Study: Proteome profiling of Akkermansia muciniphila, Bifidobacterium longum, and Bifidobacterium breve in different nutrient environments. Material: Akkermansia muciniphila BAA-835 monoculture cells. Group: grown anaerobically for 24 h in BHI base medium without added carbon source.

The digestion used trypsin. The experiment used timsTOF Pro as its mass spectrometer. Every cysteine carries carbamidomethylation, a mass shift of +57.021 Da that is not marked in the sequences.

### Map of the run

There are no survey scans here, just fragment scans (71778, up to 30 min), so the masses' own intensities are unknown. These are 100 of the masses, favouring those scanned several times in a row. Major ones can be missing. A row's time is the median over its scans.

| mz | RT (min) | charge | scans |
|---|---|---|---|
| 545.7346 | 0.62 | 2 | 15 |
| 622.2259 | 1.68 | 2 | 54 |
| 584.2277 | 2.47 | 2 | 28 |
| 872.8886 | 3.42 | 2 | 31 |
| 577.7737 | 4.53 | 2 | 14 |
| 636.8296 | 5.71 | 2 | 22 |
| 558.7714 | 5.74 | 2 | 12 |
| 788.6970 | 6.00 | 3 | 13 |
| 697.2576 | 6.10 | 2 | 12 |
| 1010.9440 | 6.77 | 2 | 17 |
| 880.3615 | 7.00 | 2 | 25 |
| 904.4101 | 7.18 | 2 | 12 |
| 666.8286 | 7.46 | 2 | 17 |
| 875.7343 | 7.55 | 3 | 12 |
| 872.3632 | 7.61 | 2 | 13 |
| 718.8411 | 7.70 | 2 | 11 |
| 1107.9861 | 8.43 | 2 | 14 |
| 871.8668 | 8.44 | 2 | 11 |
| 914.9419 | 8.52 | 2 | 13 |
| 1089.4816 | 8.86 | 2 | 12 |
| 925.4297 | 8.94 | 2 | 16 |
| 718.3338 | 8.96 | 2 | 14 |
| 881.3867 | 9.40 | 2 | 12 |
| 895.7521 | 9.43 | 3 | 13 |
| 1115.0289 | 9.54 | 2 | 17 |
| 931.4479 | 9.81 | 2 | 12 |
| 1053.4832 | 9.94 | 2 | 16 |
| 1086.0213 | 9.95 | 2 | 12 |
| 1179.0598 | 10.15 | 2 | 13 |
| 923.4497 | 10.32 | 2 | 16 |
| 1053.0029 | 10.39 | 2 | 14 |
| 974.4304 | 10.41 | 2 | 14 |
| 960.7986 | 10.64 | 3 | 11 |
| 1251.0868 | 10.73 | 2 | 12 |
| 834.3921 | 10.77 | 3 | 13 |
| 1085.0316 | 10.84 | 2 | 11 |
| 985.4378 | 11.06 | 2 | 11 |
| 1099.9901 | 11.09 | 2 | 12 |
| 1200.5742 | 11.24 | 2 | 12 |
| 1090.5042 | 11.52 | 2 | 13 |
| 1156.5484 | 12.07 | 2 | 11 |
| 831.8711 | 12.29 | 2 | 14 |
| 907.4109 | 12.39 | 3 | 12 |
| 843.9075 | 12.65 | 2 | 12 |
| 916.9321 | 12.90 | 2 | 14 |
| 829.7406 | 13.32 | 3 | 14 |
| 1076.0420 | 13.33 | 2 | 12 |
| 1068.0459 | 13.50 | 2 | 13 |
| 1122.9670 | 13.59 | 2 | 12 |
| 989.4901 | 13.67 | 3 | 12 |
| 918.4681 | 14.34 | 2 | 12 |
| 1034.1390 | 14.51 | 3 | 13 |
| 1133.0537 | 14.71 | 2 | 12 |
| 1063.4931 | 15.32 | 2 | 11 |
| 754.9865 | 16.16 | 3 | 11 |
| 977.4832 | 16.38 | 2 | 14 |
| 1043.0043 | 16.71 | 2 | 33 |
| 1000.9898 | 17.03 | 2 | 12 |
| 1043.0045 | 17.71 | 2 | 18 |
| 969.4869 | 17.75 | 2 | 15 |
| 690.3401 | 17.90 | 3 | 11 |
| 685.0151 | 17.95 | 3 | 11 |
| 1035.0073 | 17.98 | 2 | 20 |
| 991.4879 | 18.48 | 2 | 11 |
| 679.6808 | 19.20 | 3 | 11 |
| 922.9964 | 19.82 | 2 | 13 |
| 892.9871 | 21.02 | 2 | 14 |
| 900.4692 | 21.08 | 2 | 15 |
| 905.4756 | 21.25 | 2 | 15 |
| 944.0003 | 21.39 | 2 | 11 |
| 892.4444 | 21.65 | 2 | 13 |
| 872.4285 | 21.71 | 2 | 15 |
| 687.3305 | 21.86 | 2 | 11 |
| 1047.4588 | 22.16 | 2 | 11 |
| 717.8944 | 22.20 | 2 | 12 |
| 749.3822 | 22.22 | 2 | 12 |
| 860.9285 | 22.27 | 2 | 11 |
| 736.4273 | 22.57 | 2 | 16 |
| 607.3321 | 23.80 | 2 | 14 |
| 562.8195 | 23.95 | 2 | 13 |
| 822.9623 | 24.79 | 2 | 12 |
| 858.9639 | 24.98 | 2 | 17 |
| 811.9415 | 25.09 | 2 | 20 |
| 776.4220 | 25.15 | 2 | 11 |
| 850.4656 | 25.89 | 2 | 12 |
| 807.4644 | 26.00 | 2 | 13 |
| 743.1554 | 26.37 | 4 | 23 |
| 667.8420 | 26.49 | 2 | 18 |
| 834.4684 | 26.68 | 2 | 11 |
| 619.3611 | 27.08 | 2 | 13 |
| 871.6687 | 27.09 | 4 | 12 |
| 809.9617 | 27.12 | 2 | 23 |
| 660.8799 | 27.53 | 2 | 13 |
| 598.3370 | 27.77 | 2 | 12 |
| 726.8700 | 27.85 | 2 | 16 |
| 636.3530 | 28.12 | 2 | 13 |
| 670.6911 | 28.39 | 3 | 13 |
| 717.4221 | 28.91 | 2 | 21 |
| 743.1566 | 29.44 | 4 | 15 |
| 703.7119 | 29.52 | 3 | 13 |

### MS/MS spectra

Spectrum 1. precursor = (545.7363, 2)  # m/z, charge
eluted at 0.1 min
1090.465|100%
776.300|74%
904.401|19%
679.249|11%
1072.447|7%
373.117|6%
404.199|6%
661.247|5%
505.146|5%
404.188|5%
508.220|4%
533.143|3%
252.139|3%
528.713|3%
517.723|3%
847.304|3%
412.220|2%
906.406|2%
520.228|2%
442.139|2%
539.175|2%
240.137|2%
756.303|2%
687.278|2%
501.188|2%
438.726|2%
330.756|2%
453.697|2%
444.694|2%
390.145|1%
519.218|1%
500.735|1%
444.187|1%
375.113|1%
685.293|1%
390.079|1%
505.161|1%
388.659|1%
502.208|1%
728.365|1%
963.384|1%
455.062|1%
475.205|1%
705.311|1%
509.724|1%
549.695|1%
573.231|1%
Suggested sequence: GEKPCDCPK (0.99)
Source protein: Metallothionein (Amuc_1311, B2URQ0)
Annotated peaks:
1090.465|100% <parent>
776.300|74% <y6>
904.401|19% <y7>
679.249|11% <y5>
1072.447|7% <?>
373.117|6% <int(PCD)>
404.199|6% <y3>
661.247|5% <y5-H2O>
505.146|5% <?>
404.188|5% <?>
508.220|4% <y8-H2O 2+>
533.143|3% <?>
252.139|3% <?>
528.713|3% <?>
517.723|3% <?>
847.304|3% <b7>
412.220|2% <b4>
906.406|2% <?>
520.228|2% <?>
442.139|2% <?>
539.175|2% <?>
240.137|2% <?>
756.303|2% <?>
687.278|2% <b6>
501.188|2% <?>
438.726|2% <?>
330.756|2% <?>
453.697|2% <?>
444.694|2% <?>
390.145|1% <?>
519.218|1% <y4>
500.735|1% <?>
444.187|1% <y7-NH3 2+>
375.113|1% <?>
685.293|1% <?>
390.079|1% <?>
505.161|1% <?>
388.659|1% <y6 2+>
502.208|1% <?>
728.365|1% <?>
963.384|1% <?>
455.062|1% <?>
475.205|1% <?>
705.311|1% <?>
509.724|1% <?>
549.695|1% <?>
573.231|1% <?>

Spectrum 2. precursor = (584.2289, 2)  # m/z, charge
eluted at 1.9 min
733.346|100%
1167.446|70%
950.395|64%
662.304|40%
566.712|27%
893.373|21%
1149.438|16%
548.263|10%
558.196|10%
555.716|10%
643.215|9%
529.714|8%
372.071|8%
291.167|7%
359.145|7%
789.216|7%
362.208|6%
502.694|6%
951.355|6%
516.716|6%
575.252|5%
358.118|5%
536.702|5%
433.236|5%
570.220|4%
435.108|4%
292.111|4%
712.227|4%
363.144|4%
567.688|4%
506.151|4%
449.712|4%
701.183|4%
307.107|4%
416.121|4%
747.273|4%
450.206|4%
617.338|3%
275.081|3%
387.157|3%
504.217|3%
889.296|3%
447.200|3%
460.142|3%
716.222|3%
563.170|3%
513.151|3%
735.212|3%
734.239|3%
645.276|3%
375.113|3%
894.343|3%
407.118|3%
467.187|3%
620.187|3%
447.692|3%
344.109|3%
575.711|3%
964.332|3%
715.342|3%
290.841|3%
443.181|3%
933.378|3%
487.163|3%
Suggested sequence: GCGCANDAASGK (0.99)
Source protein: Uncharacterized protein (Amuc_0883, B2UQI1)
Annotated peaks:
733.346|100% <y8>
1167.446|70% <parent>
950.395|64% <y10>
662.304|40% <y7>
566.712|27% <?>
893.373|21% <y9>
1149.438|16% <?>
548.263|10% <y6>
558.196|10% <?>
555.716|10% <y11 2+>
643.215|9% <?>
529.714|8% <?>
372.071|8% <?>
291.167|7% <y3>
359.145|7% <?>
789.216|7% <b8-NH3>
362.208|6% <y4>
502.694|6% <?>
951.355|6% <?>
516.716|6% <?>
575.252|5% <?>
358.118|5% <?>
536.702|5% <?>
433.236|5% <y5>
570.220|4% <?>
435.108|4% <b4>
292.111|4% <?>
712.227|4% <?>
363.144|4% <?>
567.688|4% <?>
506.151|4% <b5>
449.712|4% <?>
701.183|4% <?>
307.107|4% <?>
416.121|4% <?>
747.273|4% <?>
450.206|4% <?>
617.338|3% <?>
275.081|3% <b3>
387.157|3% <?>
504.217|3% <?>
889.296|3% <?>
447.200|3% <y9 2+>
460.142|3% <?>
716.222|3% <?>
563.170|3% <?>
513.151|3% <?>
735.212|3% <b7>
734.239|3% <?>
645.276|3% <y7-NH3>
375.113|3% <?>
894.343|3% <?>
407.118|3% <?>
467.187|3% <y10-NH3 2+>
620.187|3% <b6>
447.692|3% <?>
344.109|3% <?>
575.711|3% <parent-NH3 2+>
964.332|3% <b10>
715.342|3% <y8-H2O>
290.841|3% <?>
443.181|3% <?>
933.378|3% <y10-NH3>
487.163|3% <?>

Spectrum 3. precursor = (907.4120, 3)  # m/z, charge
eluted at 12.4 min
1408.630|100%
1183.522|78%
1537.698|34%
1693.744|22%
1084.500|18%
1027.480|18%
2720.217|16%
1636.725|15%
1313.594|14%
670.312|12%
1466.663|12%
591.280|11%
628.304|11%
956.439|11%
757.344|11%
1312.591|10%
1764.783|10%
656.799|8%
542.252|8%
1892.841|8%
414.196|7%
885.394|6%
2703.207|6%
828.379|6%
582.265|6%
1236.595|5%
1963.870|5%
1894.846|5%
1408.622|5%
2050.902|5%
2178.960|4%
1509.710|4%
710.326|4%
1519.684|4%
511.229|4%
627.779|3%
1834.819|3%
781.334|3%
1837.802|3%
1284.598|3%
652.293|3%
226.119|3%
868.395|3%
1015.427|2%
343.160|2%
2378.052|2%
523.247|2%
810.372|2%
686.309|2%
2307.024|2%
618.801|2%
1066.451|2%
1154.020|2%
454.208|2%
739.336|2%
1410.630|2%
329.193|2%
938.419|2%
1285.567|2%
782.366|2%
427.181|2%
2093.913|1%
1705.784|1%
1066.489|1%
Suggested sequence: AAEAAQQSAGAAGPMPGAPAEEEPSDGPR (0.99)
Source protein: Chaperone protein DnaK (dnaK, B2UKV6)
Annotated peaks:
1408.630|100% <y14>
1183.522|78% <y11>
1537.698|34% <b18>
1693.744|22% <y17>
1084.500|18% <b13>
1027.480|18% <b12>
2720.217|16% <parent>
1636.725|15% <y16>
1313.594|14% <b15 iso1>
670.312|12% <b7>
1466.663|12% <b17>
591.280|11% <?>
628.304|11% <y6>
956.439|11% <b11>
757.344|11% <b8>
1312.591|10% <b15>
1764.783|10% <y18>
656.799|8% <?>
542.252|8% <b6>
1892.841|8% <y20>
414.196|7% <b5>
885.394|6% <b10>
2703.207|6% <?>
828.379|6% <b9>
582.265|6% <?>
1236.595|5% <?>
1963.870|5% <b22>
1894.846|5% <?>
1408.622|5% <?>
2050.902|5% <y22>
2178.960|4% <y23>
1509.710|4% <a18>
710.326|4% <?>
1519.684|4% <b18-H2O>
511.229|4% <?>
627.779|3% <y12 2+>
1834.819|3% <b21>
781.334|3% <?>
1837.802|3% <?>
1284.598|3% <a15>
652.293|3% <b7-H2O>
226.119|3% <int(AGP)>
868.395|3% <?>
1015.427|2% <y9>
343.160|2% <b4>
2378.052|2% <y25>
523.247|2% <int(PGAPAE)>
810.372|2% <b9-H2O>
686.309|2% <?>
2307.024|2% <y24>
618.801|2% <?>
1066.451|2% <?>
1154.020|2% <y24 2+>
454.208|2% <int(PMPGA)>
739.336|2% <b8-H2O>
1410.630|2% <?>
329.193|2% <y3>
938.419|2% <b11-H2O>
1285.567|2% <?>
782.366|2% <?>
427.181|2% <int(PAEE)>
2093.913|1% <?>
1705.784|1% <b20>
1066.489|1% <b13-H2O>

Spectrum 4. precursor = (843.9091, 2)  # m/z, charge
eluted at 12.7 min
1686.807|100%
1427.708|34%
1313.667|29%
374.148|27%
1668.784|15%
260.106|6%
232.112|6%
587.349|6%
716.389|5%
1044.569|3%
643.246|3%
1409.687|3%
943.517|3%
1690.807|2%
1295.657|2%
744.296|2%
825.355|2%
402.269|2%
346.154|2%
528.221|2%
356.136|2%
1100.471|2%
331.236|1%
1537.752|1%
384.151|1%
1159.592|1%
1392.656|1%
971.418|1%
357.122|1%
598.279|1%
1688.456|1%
Suggested sequence: CVNPGDTVQEGQALAK (0.99)
Source protein: Biotin/lipoyl attachment domain-containing protein (Amuc_0203, B2UM98)
Annotated peaks:
1686.807|100% <parent>
1427.708|34% <y14>
1313.667|29% <y13>
374.148|27% <b3>
1668.784|15% <?>
260.106|6% <b2>
232.112|6% <a2>
587.349|6% <y6>
716.389|5% <y7>
1044.569|3% <y10>
643.246|3% <b6>
1409.687|3% <y14-H2O>
943.517|3% <y9>
1690.807|2% <?>
1295.657|2% <y13-H2O>
744.296|2% <b7>
825.355|2% <b8-H2O>
402.269|2% <y4>
346.154|2% <a3>
528.221|2% <b5>
356.136|2% <b3-H2O>
1100.471|2% <b10>
331.236|1% <y3>
1537.752|1% <?>
384.151|1% <int(NPGD)>
1159.592|1% <y11>
1392.656|1% <?>
971.418|1% <b9>
357.122|1% <b3-NH3>
598.279|1% <int(PGDTVQ)>
1688.456|1% <?>

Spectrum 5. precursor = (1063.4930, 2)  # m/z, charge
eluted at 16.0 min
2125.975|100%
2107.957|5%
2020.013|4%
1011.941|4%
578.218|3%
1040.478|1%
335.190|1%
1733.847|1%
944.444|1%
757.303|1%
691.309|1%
Suggested sequence: NYDNAITNYLGHQSAESTK (0.90)
Source protein: Bifunctional purine biosynthesis protein PurH (purH, B2URE6)
Annotated peaks:
2125.975|100% <parent>
2107.957|5% <?>
2020.013|4% <?>
1011.941|4% <?>
578.218|3% <b5>
1040.478|1% <?>
335.190|1% <y3>
1733.847|1% <y16>
944.444|1% <y9>
757.303|1% <?>
691.309|1% <b6>

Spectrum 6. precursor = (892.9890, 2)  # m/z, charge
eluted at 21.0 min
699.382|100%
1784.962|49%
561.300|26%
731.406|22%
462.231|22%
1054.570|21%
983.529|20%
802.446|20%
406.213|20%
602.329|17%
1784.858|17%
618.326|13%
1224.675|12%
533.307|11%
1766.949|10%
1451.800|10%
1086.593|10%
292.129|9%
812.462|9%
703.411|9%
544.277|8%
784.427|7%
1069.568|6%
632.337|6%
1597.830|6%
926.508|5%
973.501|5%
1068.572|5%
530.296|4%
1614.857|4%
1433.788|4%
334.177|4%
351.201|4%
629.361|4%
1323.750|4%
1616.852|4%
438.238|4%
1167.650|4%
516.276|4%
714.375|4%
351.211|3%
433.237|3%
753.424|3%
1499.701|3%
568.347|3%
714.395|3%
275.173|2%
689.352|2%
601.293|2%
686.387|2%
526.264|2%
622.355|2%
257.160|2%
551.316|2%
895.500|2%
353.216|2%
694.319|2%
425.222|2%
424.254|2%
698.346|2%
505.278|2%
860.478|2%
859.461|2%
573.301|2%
Suggested sequence: GLYQVGLAGNLPPVMQK (0.99)
Source protein: Amino acid permease-associated region (Amuc_0037, B2UL95)
Annotated peaks:
699.382|100% <y6>
1784.962|49% <parent>
561.300|26% <b5>
731.406|22% <b7>
462.231|22% <b4>
1054.570|21% <y10>
983.529|20% <y9>
802.446|20% <b8>
406.213|20% <y3>
602.329|17% <y5>
1784.858|17% <?>
618.326|13% <b6>
1224.675|12% <y12>
533.307|11% <a5>
1766.949|10% <?>
1451.800|10% <y14>
1086.593|10% <b11>
292.129|9% <int(YQ)>
812.462|9% <y7>
703.411|9% <a7>
544.277|8% <b5-NH3>
784.427|7% <b8-H2O>
1069.568|6% <b11-NH3>
632.337|6% <?>
1597.830|6% <y15-NH3>
926.508|5% <y8>
973.501|5% <b10>
1068.572|5% <b11-H2O>
530.296|4% <?>
1614.857|4% <y15>
1433.788|4% <?>
334.177|4% <b3>
351.201|4% <?>
629.361|4% <?>
1323.750|4% <y13>
1616.852|4% <?>
438.238|4% <?>
1167.650|4% <y11>
516.276|4% <?>
714.375|4% <b7-NH3>
351.211|3% <?>
433.237|3% <?>
753.424|3% <?>
1499.701|3% <?>
568.347|3% <?>
714.395|3% <?>
275.173|2% <y2>
689.352|2% <?>
601.293|2% <b6-NH3>
686.387|2% <?>
526.264|2% <?>
622.355|2% <?>
257.160|2% <y2-H2O>
551.316|2% <?>
895.500|2% <?>
353.216|2% <?>
694.319|2% <?>
425.222|2% <int(PPVM)>
424.254|2% <?>
698.346|2% <?>
505.278|2% <y4>
860.478|2% <?>
859.461|2% <b9>
573.301|2% <?>

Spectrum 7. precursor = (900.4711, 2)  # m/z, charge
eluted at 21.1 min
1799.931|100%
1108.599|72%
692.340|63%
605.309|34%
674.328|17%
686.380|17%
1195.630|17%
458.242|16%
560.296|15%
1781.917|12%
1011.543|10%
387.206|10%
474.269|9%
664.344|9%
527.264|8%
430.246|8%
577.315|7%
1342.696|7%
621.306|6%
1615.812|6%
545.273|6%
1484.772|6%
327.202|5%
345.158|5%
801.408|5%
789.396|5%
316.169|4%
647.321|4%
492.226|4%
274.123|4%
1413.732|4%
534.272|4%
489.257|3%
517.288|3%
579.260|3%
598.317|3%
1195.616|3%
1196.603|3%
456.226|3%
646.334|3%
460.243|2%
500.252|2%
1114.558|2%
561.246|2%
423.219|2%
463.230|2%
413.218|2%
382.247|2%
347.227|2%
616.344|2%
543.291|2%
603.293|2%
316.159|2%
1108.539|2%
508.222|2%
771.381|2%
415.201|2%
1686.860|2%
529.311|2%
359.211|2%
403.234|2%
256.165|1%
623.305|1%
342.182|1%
Suggested sequence: LAMAAFSPPLDPAGNTVK (0.99)
Source protein: Glutaminase (glsA, B2UL96)
Annotated peaks:
1799.931|100% <parent>
1108.599|72% <y11>
692.340|63% <b7>
605.309|34% <b6>
674.328|17% <b7-H2O>
686.380|17% <y7>
1195.630|17% <y12>
458.242|16% <b5>
560.296|15% <?>
1781.917|12% <?>
1011.543|10% <y10>
387.206|10% <b4>
474.269|9% <?>
664.344|9% <a7>
527.264|8% <?>
430.246|8% <a5>
577.315|7% <a6>
1342.696|7% <y13>
621.306|6% <?>
1615.812|6% <y16>
545.273|6% <?>
1484.772|6% <y15>
327.202|5% <?>
345.158|5% <int(AMAA)>
801.408|5% <y8>
789.396|5% <b8>
316.169|4% <b3>
647.321|4% <?>
492.226|4% <?>
274.123|4% <int(AMA)>
1413.732|4% <y14>
534.272|4% <?>
489.257|3% <?>
517.288|3% <?>
579.260|3% <?>
598.317|3% <y12 2+>
1195.616|3% <?>
1196.603|3% <?>
456.226|3% <?>
646.334|3% <?>
460.243|2% <?>
500.252|2% <?>
1114.558|2% <b11>
561.246|2% <?>
423.219|2% <?>
463.230|2% <?>
413.218|2% <?>
382.247|2% <?>
347.227|2% <y3>
616.344|2% <?>
543.291|2% <?>
603.293|2% <?>
316.159|2% <?>
1108.539|2% <?>
508.222|2% <?>
771.381|2% <b8-H2O>
415.201|2% <?>
1686.860|2% <y17>
529.311|2% <?>
359.211|2% <a4>
403.234|2% <?>
256.165|1% <?>
623.305|1% <?>
342.182|1% <?>

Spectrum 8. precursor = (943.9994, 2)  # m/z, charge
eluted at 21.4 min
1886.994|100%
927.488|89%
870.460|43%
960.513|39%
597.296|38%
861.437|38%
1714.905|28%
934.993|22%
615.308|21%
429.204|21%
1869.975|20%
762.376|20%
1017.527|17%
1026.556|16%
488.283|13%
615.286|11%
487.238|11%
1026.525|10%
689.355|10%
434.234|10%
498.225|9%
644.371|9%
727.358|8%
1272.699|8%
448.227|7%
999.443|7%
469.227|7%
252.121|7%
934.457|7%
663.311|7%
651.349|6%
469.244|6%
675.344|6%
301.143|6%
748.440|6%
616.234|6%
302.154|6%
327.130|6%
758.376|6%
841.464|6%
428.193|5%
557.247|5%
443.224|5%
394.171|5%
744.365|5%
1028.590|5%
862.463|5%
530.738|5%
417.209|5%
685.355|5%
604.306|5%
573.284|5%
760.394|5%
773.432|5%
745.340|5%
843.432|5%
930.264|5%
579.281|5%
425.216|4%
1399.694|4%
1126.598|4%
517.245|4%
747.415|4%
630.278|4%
Suggested sequence: TAQGASVFVVGPEGVLEAR (0.99)
Source protein: Efflux transporter, RND family, MFP subunit (Amuc_0889, B2UQI7)
Annotated peaks:
1886.994|100% <parent>
927.488|89% <y9>
870.460|43% <y8>
960.513|39% <b10>
597.296|38% <b7-H2O>
861.437|38% <b9>
1714.905|28% <y17>
934.993|22% <parent-H2O 2+>
615.308|21% <b7>
429.204|21% <b5>
1869.975|20% <?>
762.376|20% <b8>
1017.527|17% <b11>
1026.556|16% <y10>
488.283|13% <y4>
615.286|11% <?>
487.238|11% <?>
1026.525|10% <?>
689.355|10% <?>
434.234|10% <?>
498.225|9% <b6-H2O>
644.371|9% <y6>
727.358|8% <?>
1272.699|8% <y12>
448.227|7% <?>
999.443|7% <?>
469.227|7% <?>
252.121|7% <?>
934.457|7% <?>
663.311|7% <?>
651.349|6% <?>
469.244|6% <?>
675.344|6% <?>
301.143|6% <?>
748.440|6% <?>
616.234|6% <?>
302.154|6% <?>
327.130|6% <?>
758.376|6% <?>
841.464|6% <?>
428.193|5% <?>
557.247|5% <?>
443.224|5% <?>
394.171|5% <?>
744.365|5% <b8-H2O>
1028.590|5% <?>
862.463|5% <?>
530.738|5% <?>
417.209|5% <?>
685.355|5% <?>
604.306|5% <?>
573.284|5% <?>
760.394|5% <?>
773.432|5% <?>
745.340|5% <b8-NH3>
843.432|5% <b9-H2O>
930.264|5% <?>
579.281|5% <?>
425.216|4% <?>
1399.694|4% <?>
1126.598|4% <?>
517.245|4% <?>
747.415|4% <?>
630.278|4% <?>

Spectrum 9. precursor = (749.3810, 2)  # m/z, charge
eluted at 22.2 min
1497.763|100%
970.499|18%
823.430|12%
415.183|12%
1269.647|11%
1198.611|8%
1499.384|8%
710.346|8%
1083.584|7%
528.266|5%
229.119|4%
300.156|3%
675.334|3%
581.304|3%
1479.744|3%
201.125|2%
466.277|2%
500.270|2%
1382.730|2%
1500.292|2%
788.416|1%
Suggested sequence: DLADLFLEDYKR (0.99)
Source protein: Glutamate decarboxylase (Amuc_0372, B2UN99)
Annotated peaks:
1497.763|100% <parent>
970.499|18% <y7>
823.430|12% <y6>
415.183|12% <b4>
1269.647|11% <y10>
1198.611|8% <y9>
1499.384|8% <?>
710.346|8% <y5>
1083.584|7% <y8>
528.266|5% <b5>
229.119|4% <b2>
300.156|3% <b3>
675.334|3% <b6>
581.304|3% <y4>
1479.744|3% <?>
201.125|2% <a2>
466.277|2% <y3>
500.270|2% <a5>
1382.730|2% <y11>
1500.292|2% <?>
788.416|1% <b7>

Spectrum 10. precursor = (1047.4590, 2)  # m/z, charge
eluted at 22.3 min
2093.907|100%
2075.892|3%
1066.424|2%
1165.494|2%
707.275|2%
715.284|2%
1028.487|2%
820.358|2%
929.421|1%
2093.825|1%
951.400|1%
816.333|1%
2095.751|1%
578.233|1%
Suggested sequence: LN(deam)GDAQDTIVDMLENCER (0.80)
Source protein: Uncharacterized protein (Amuc_1213, B2URF3), if the peptide is right
Annotated peaks:
2093.907|100% <parent>
2075.892|3% <?>
1066.424|2% <y8>
1165.494|2% <y9>
707.275|2% <y5>
715.284|2% <b7>
1028.487|2% <b10>
820.358|2% <y6>
929.421|1% <b9>
2093.825|1% <?>
951.400|1% <y7>
816.333|1% <b8>
2095.751|1% <?>
578.233|1% <y4>

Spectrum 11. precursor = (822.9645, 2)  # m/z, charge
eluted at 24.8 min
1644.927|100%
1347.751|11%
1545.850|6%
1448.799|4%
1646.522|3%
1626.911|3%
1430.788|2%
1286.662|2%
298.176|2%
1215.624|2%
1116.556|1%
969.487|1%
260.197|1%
Suggested sequence: VPTPTGSLTDFVAVLK (0.99)
Source protein: Glyceraldehyde-3-phosphate dehydrogenase (Amuc_1417, B2UKW7)
Annotated peaks:
1644.927|100% <parent>
1347.751|11% <y13>
1545.850|6% <y15>
1448.799|4% <y14>
1646.522|3% <?>
1626.911|3% <?>
1430.788|2% <y14-H2O>
1286.662|2% <b13>
298.176|2% <b3>
1215.624|2% <b12>
1116.556|1% <b11>
969.487|1% <b10>
260.197|1% <y2>

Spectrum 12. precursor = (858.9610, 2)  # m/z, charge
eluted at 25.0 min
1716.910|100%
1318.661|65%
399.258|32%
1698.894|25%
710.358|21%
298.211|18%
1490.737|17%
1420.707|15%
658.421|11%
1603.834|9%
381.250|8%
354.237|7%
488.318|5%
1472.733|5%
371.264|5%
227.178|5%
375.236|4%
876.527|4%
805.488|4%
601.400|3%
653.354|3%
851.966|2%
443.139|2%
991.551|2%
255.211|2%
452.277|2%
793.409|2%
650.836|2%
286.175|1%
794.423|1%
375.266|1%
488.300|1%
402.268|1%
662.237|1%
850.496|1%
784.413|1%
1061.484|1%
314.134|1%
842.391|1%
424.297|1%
Suggested sequence: ILATPDDDAFGLLSLR (0.99)
Source protein: Ribosomal RNA small subunit methyltransferase A (rsmA, B2UR67)
Annotated peaks:
1716.910|100% <parent>
1318.661|65% <y12>
399.258|32% <b4>
1698.894|25% <?>
710.358|21% <y13 2+>
298.211|18% <b3>
1490.737|17% <y14>
1420.707|15% <?>
658.421|11% <y6>
1603.834|9% <y15>
381.250|8% <b4-H2O>
354.237|7% <?>
488.318|5% <y4>
1472.733|5% <y14-H2O>
371.264|5% <a4>
227.178|5% <b2>
375.236|4% <y3>
876.527|4% <y8>
805.488|4% <y7>
601.400|3% <y5>
653.354|3% <?>
851.966|2% <?>
443.139|2% <int(PDDD)>
991.551|2% <y9>
255.211|2% <?>
452.277|2% <?>
793.409|2% <y15-H2O 2+>
650.836|2% <y12-H2O 2+>
286.175|1% <int(LAT)>
794.423|1% <?>
375.266|1% <?>
488.300|1% <?>
402.268|1% <?>
662.237|1% <?>
850.496|1% <?>
784.413|1% <?>
1061.484|1% <?>
314.134|1% <int(TPD)>
842.391|1% <?>
424.297|1% <?>

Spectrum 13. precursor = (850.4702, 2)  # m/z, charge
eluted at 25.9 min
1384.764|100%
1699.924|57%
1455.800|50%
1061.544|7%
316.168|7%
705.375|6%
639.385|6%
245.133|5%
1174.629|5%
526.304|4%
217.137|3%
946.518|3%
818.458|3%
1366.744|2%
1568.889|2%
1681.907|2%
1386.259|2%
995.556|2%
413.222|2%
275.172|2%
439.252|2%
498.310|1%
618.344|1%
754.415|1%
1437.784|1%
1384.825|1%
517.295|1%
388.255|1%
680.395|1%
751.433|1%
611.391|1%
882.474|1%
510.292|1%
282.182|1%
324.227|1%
Suggested sequence: MIAPIIDQLSTELAGK (0.99)
Source protein: Thioredoxin (Amuc_0691, B2UPZ3)
Annotated peaks:
1384.764|100% <y13>
1699.924|57% <parent>
1455.800|50% <y14>
1061.544|7% <y10>
316.168|7% <b3>
705.375|6% <y7>
639.385|6% <b6>
245.133|5% <b2>
1174.629|5% <y11>
526.304|4% <b5>
217.137|3% <a2>
946.518|3% <y9>
818.458|3% <y8>
1366.744|2% <y13-H2O>
1568.889|2% <y15>
1681.907|2% <?>
1386.259|2% <?>
995.556|2% <b9>
413.222|2% <b4>
275.172|2% <y3>
439.252|2% <int(PIID)>
498.310|1% <a5>
618.344|1% <y6>
754.415|1% <b7>
1437.784|1% <y14-H2O>
1384.825|1% <?>
517.295|1% <y5>
388.255|1% <y4>
680.395|1% <int(PIIDQL)>
751.433|1% <?>
611.391|1% <a6>
882.474|1% <b8>
510.292|1% <?>
282.182|1% <int(IAP)>
324.227|1% <int(PII)>

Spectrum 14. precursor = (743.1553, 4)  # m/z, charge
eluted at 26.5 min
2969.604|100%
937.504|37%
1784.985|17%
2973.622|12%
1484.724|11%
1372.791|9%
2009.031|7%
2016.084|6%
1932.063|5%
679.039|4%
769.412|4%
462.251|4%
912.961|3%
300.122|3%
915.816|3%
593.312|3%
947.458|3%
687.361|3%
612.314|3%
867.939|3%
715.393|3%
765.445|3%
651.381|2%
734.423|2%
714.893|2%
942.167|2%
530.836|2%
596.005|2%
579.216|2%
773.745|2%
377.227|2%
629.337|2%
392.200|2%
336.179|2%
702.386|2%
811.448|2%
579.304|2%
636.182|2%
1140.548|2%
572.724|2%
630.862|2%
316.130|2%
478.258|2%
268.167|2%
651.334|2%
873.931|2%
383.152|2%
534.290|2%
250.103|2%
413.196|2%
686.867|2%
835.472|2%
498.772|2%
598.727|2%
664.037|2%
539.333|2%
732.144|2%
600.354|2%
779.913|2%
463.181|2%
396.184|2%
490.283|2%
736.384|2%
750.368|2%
Suggested sequence: LLSHSLLVTLASHLPSDFTPAVHASLDK (0.90)
Source protein: Hemoglobin subunit alpha (HBA, P01966, Bos taurus) (or a close relative), a common contaminant
Annotated peaks:
2969.604|100% <parent>
937.504|37% <y9>
1784.985|17% <b17>
2973.622|12% <?>
1484.724|11% <y14>
1372.791|9% <b13>
2009.031|7% <?>
2016.084|6% <?>
1932.063|5% <b18>
679.039|4% <?>
769.412|4% <y7>
462.251|4% <y4>
912.961|3% <?>
300.122|3% <?>
915.816|3% <?>
593.312|3% <y11 2+>
947.458|3% <?>
687.361|3% <?>
612.314|3% <?>
867.939|3% <y16 2+>
715.393|3% <?>
765.445|3% <?>
651.381|2% <b6>
734.423|2% <b14-H2O 2+>
714.893|2% <?>
942.167|2% <?>
530.836|2% <?>
596.005|2% <?>
579.216|2% <?>
773.745|2% <y22 3+>
377.227|2% <?>
629.337|2% <?>
392.200|2% <?>
336.179|2% <?>
702.386|2% <?>
811.448|2% <y23 3+>
579.304|2% <?>
636.182|2% <?>
1140.548|2% <?>
572.724|2% <?>
630.862|2% <?>
316.130|2% <?>
478.258|2% <?>
268.167|2% <?>
651.334|2% <?>
873.931|2% <?>
383.152|2% <?>
534.290|2% <?>
250.103|2% <?>
413.196|2% <?>
686.867|2% <?>
835.472|2% <b16 2+>
498.772|2% <?>
598.727|2% <?>
664.037|2% <?>
539.333|2% <b10 2+>
732.144|2% <?>
600.354|2% <?>
779.913|2% <?>
463.181|2% <?>
396.184|2% <?>
490.283|2% <?>
736.384|2% <?>
750.368|2% <?>

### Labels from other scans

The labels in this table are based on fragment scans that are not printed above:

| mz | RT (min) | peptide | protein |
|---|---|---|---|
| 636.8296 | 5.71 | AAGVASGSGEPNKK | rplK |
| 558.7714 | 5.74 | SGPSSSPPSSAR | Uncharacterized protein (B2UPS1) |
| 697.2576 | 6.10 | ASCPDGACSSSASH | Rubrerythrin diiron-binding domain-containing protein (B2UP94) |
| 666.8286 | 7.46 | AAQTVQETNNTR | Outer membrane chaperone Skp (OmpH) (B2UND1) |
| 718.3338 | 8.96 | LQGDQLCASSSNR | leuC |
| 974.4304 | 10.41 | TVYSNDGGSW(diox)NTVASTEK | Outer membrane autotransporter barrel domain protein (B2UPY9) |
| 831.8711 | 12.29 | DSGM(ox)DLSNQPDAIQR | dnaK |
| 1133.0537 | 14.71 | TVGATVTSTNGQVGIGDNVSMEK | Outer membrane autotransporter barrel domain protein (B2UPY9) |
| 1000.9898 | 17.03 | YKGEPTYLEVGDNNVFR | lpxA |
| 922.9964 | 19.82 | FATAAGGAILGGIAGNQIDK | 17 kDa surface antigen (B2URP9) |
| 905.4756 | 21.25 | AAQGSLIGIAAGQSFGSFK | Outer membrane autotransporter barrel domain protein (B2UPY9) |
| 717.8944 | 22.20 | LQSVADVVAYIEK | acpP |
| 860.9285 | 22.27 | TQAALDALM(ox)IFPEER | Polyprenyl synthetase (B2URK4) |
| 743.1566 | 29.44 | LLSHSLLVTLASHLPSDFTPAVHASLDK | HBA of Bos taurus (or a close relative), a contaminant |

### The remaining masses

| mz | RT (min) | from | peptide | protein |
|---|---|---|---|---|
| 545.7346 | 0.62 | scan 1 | GEKPCDCPK | Metallothionein (B2URQ0) |
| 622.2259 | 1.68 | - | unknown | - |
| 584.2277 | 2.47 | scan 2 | GCGCANDAASGK | Uncharacterized protein (B2UQI1) |
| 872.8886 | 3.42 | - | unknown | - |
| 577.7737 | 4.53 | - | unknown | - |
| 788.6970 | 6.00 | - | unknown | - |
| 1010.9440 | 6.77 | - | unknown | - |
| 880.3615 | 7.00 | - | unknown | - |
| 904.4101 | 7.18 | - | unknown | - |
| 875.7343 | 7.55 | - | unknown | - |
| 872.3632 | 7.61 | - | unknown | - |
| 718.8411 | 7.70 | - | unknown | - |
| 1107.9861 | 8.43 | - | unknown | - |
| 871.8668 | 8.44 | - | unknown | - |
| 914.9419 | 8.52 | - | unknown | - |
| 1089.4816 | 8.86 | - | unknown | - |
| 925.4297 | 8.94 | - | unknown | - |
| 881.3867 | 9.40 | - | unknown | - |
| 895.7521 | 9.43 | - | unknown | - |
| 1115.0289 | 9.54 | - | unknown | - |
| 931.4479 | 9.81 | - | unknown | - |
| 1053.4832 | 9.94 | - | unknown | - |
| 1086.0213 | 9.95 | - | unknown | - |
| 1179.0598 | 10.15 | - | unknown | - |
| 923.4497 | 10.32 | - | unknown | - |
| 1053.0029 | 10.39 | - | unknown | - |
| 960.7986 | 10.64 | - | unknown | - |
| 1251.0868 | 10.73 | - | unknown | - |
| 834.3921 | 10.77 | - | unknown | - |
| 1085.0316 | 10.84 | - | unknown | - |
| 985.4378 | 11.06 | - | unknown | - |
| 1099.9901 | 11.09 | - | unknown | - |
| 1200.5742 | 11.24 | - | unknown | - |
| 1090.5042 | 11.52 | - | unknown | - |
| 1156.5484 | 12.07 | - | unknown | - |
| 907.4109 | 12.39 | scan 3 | AAEAAQQSAGAAGPMPGAPAEEEPSDGPR | dnaK |
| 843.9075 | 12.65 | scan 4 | CVNPGDTVQEGQALAK | Biotin/lipoyl attachment domain-containing protein (B2UM98) |
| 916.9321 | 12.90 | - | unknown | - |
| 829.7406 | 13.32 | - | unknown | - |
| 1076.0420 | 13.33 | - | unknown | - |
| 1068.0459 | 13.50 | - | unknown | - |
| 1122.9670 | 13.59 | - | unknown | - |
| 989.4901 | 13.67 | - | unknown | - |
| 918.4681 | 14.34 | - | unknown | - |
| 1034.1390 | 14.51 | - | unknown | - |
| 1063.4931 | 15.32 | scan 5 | NYDNAITNYLGHQSAESTK | purH |
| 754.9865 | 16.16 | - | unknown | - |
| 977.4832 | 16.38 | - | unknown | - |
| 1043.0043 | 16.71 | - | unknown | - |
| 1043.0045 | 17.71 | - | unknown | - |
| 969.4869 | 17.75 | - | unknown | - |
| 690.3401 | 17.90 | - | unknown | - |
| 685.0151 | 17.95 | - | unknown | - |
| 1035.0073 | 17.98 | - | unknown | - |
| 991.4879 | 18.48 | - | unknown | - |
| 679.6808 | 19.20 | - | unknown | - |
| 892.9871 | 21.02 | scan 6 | GLYQVGLAGNLPPVMQK | Amino acid permease-associated region (B2UL95) |
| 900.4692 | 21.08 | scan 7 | LAMAAFSPPLDPAGNTVK | glsA |
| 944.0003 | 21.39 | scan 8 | TAQGASVFVVGPEGVLEAR | Efflux transporter, RND family, MFP subunit (B2UQI7) |
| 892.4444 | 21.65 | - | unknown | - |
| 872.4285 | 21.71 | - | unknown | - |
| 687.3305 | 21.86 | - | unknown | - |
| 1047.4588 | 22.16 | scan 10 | LN(deam)GDAQDTIVDMLENCER (uncertain) | Uncharacterized protein (B2URF3), if the peptide is right |
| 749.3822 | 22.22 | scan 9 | DLADLFLEDYKR | Glutamate decarboxylase (B2UN99) |
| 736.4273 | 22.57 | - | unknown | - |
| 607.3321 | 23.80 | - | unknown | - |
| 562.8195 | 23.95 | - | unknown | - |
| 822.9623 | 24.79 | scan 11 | VPTPTGSLTDFVAVLK | Glyceraldehyde-3-phosphate dehydrogenase (B2UKW7) |
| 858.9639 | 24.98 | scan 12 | ILATPDDDAFGLLSLR | rsmA |
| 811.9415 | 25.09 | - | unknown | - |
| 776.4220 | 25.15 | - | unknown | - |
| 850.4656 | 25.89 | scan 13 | MIAPIIDQLSTELAGK | Thioredoxin (B2UPZ3) |
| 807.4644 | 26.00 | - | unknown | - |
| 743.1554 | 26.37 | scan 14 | LLSHSLLVTLASHLPSDFTPAVHASLDK | HBA of Bos taurus (or a close relative), a contaminant |
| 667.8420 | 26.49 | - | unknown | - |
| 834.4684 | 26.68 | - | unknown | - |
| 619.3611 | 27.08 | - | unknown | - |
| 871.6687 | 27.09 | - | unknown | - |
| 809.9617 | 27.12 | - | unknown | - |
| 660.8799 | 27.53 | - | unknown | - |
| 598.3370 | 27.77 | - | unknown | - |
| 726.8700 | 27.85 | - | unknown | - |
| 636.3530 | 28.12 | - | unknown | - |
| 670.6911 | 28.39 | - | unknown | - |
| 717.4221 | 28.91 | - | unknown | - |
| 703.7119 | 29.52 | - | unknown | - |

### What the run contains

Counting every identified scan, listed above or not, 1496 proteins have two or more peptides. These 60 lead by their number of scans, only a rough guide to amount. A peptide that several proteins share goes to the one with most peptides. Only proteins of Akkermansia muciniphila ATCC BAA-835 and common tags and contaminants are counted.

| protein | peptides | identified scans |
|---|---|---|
| Outer membrane autotransporter barrel domain protein (Amuc_0687, B2UPY9) | 253 | 1133 |
| Glutamate decarboxylase (Amuc_0372, B2UN99) | 98 | 486 |
| Chaperone protein DnaK (dnaK, B2UKV6) | 107 | 371 |
| Chaperonin GroEL (groEL, B2UKV8) | 81 | 315 |
| Pyruvate flavodoxin/ferredoxin oxidoreductase domain protein (Amuc_0799, B2UQ98) | 86 | 251 |
| Elongation factor Tu (tuf, B2UQY9) | 69 | 240 |
| Catalase (Amuc_2070, B2UPA8) | 67 | 239 |
| Outer membrane autotransporter barrel domain protein (Amuc_1283, B2URM3) | 73 | 222 |
| Pyruvate, phosphate dikinase (Amuc_1974, B2UNS1) | 57 | 217 |
| Enolase (eno, A0AAX0WI26) | 61 | 209 |
| Glyceraldehyde-3-phosphate dehydrogenase (Amuc_1417, B2UKW7) | 48 | 197 |
| Peptidase M16 domain protein (Amuc_0576, B2UPD6) | 76 | 193 |
| Phosphoenolpyruvate carboxykinase [GTP] (pckG, B2URF0) | 52 | 189 |
| Superoxide dismutase (Amuc_1592, B2ULM5) | 36 | 184 |
| Uncharacterized protein (Amuc_1213, B2URF3) | 28 | 174 |
| Tetratricopeptide TPR_2 repeat protein (Amuc_0544, B2UP12) | 64 | 173 |
| DNA-directed RNA polymerase subunit beta' (rpoC, B2UQY1) | 59 | 169 |
| DNA-directed RNA polymerase subunit beta (rpoB, B2UQY2) | 69 | 166 |
| Thioredoxin domain (Amuc_0147, B2ULU7) | 46 | 160 |
| Type II and III secretion system protein (Amuc_1098, B2UR39) | 50 | 157 |
| beta-galactosidase (Amuc_0824, B2UQC2) | 68 | 155 |
| Chaperone protein ClpB (clpB, B2UQD4) | 59 | 148 |
| Beta-hexosaminidase Amuc_2136 (Amuc_2136, B2UPR7) | 54 | 145 |
| N-acetylglucosamine-6-phosphate deacetylase (Amuc_0948, B2UQP5) | 41 | 145 |
| Alpha-glucan phosphorylase (Amuc_0235, B2UMC9) | 45 | 143 |
| Uncharacterized protein (Amuc_1409, B2UKV9) | 19 | 129 |
| Verru_Chthon cassette protein A (Amuc_0172, B2ULX2) | 50 | 125 |
| Glycoside hydrolase family 2 sugar binding (Amuc_0290, B2UMS6) | 39 | 125 |
| Polyribonucleotide nucleotidyltransferase (pnp, B2UNA9) | 38 | 120 |
| Phosphoglycerate kinase (pgk, B2UKW8) | 43 | 118 |
| ROK family protein (Amuc_0590, B2UPF0) | 29 | 117 |
| Carbamoyl phosphate synthase large chain (carB, B2UPH5) | 47 | 116 |
| Chaperone protein HtpG (htpG, B2UP42) | 35 | 116 |
| Elongation factor G (fusA, B2UMU2) | 43 | 114 |
| ATPase AAA-2 domain protein (Amuc_0059, B2ULB6) | 40 | 114 |
| Malate dehydrogenase (mdh, B2UKY5) | 32 | 113 |
| Alpha-2-macroglobulin domain protein (Amuc_1565, B2ULJ9) | 68 | 112 |
| TonB-dependent receptor (Amuc_1684, B2UM58) | 42 | 112 |
| succinate dehydrogenase (Amuc_0985, B2UQS9) | 40 | 112 |
| 30S ribosomal protein S1 (Amuc_0247, B2UME1) | 34 | 111 |
| Glycine dehydrogenase (decarboxylating) (gcvP, B2UNH4) | 49 | 110 |
| Outer membrane chaperone Skp (OmpH) (Amuc_0405, B2UND1) | 29 | 108 |
| Non-specific serine/threonine protein kinase (Amuc_1769, B2UMN1) | 43 | 106 |
| Uncharacterized protein (Amuc_0513, B2UNY1) | 33 | 105 |
| Glycoside hydrolase family 31 (Amuc_1008, B2UQU9) | 51 | 103 |
| L-fucose isomerase (fucI, B2UN39) | 34 | 103 |
| Fumarate hydratase class I (Amuc_2144, B2UPS4) | 35 | 100 |
| Tetratricopeptide repeat protein (Amuc_1443, B2UKZ2) | 30 | 99 |
| Succinate--CoA ligase [ADP-forming] subunit beta (sucC, B2UMH5) | 32 | 94 |
| Thioredoxin (Amuc_0691, B2UPZ3) | 17 | 94 |
| Fructose-bisphosphate aldolase (Amuc_0721, B2UQ23) | 28 | 93 |
| Ketol-acid reductoisomerase (NADP(+)) (ilvC, B2URB8) | 25 | 93 |
| Peptidase M42 family protein (Amuc_0867, B2UQG5) | 21 | 93 |
| 2,3-bisphosphoglycerate-independent phosphoglycerate mutase (gpmI, B2UMU5) | 33 | 92 |
| methylmalonyl-CoA mutase (Amuc_1983, B2UNS8) | 31 | 92 |
| Protein translocase subunit SecA (secA, B2UPV6) | 42 | 91 |
| Methylmalonyl-CoA mutase (Amuc_1984, B2UNS9) | 34 | 91 |
| Carboxyl transferase (Amuc_0201, B2UM96) | 42 | 89 |
| Phosphoglucomutase/phosphomannomutase alpha/beta/alpha domain I (Amuc_0155, B2ULV5) | 32 | 89 |
| Outer membrane autotransporter barrel domain protein (Amuc_1722, B2UMI4) | 31 | 86 |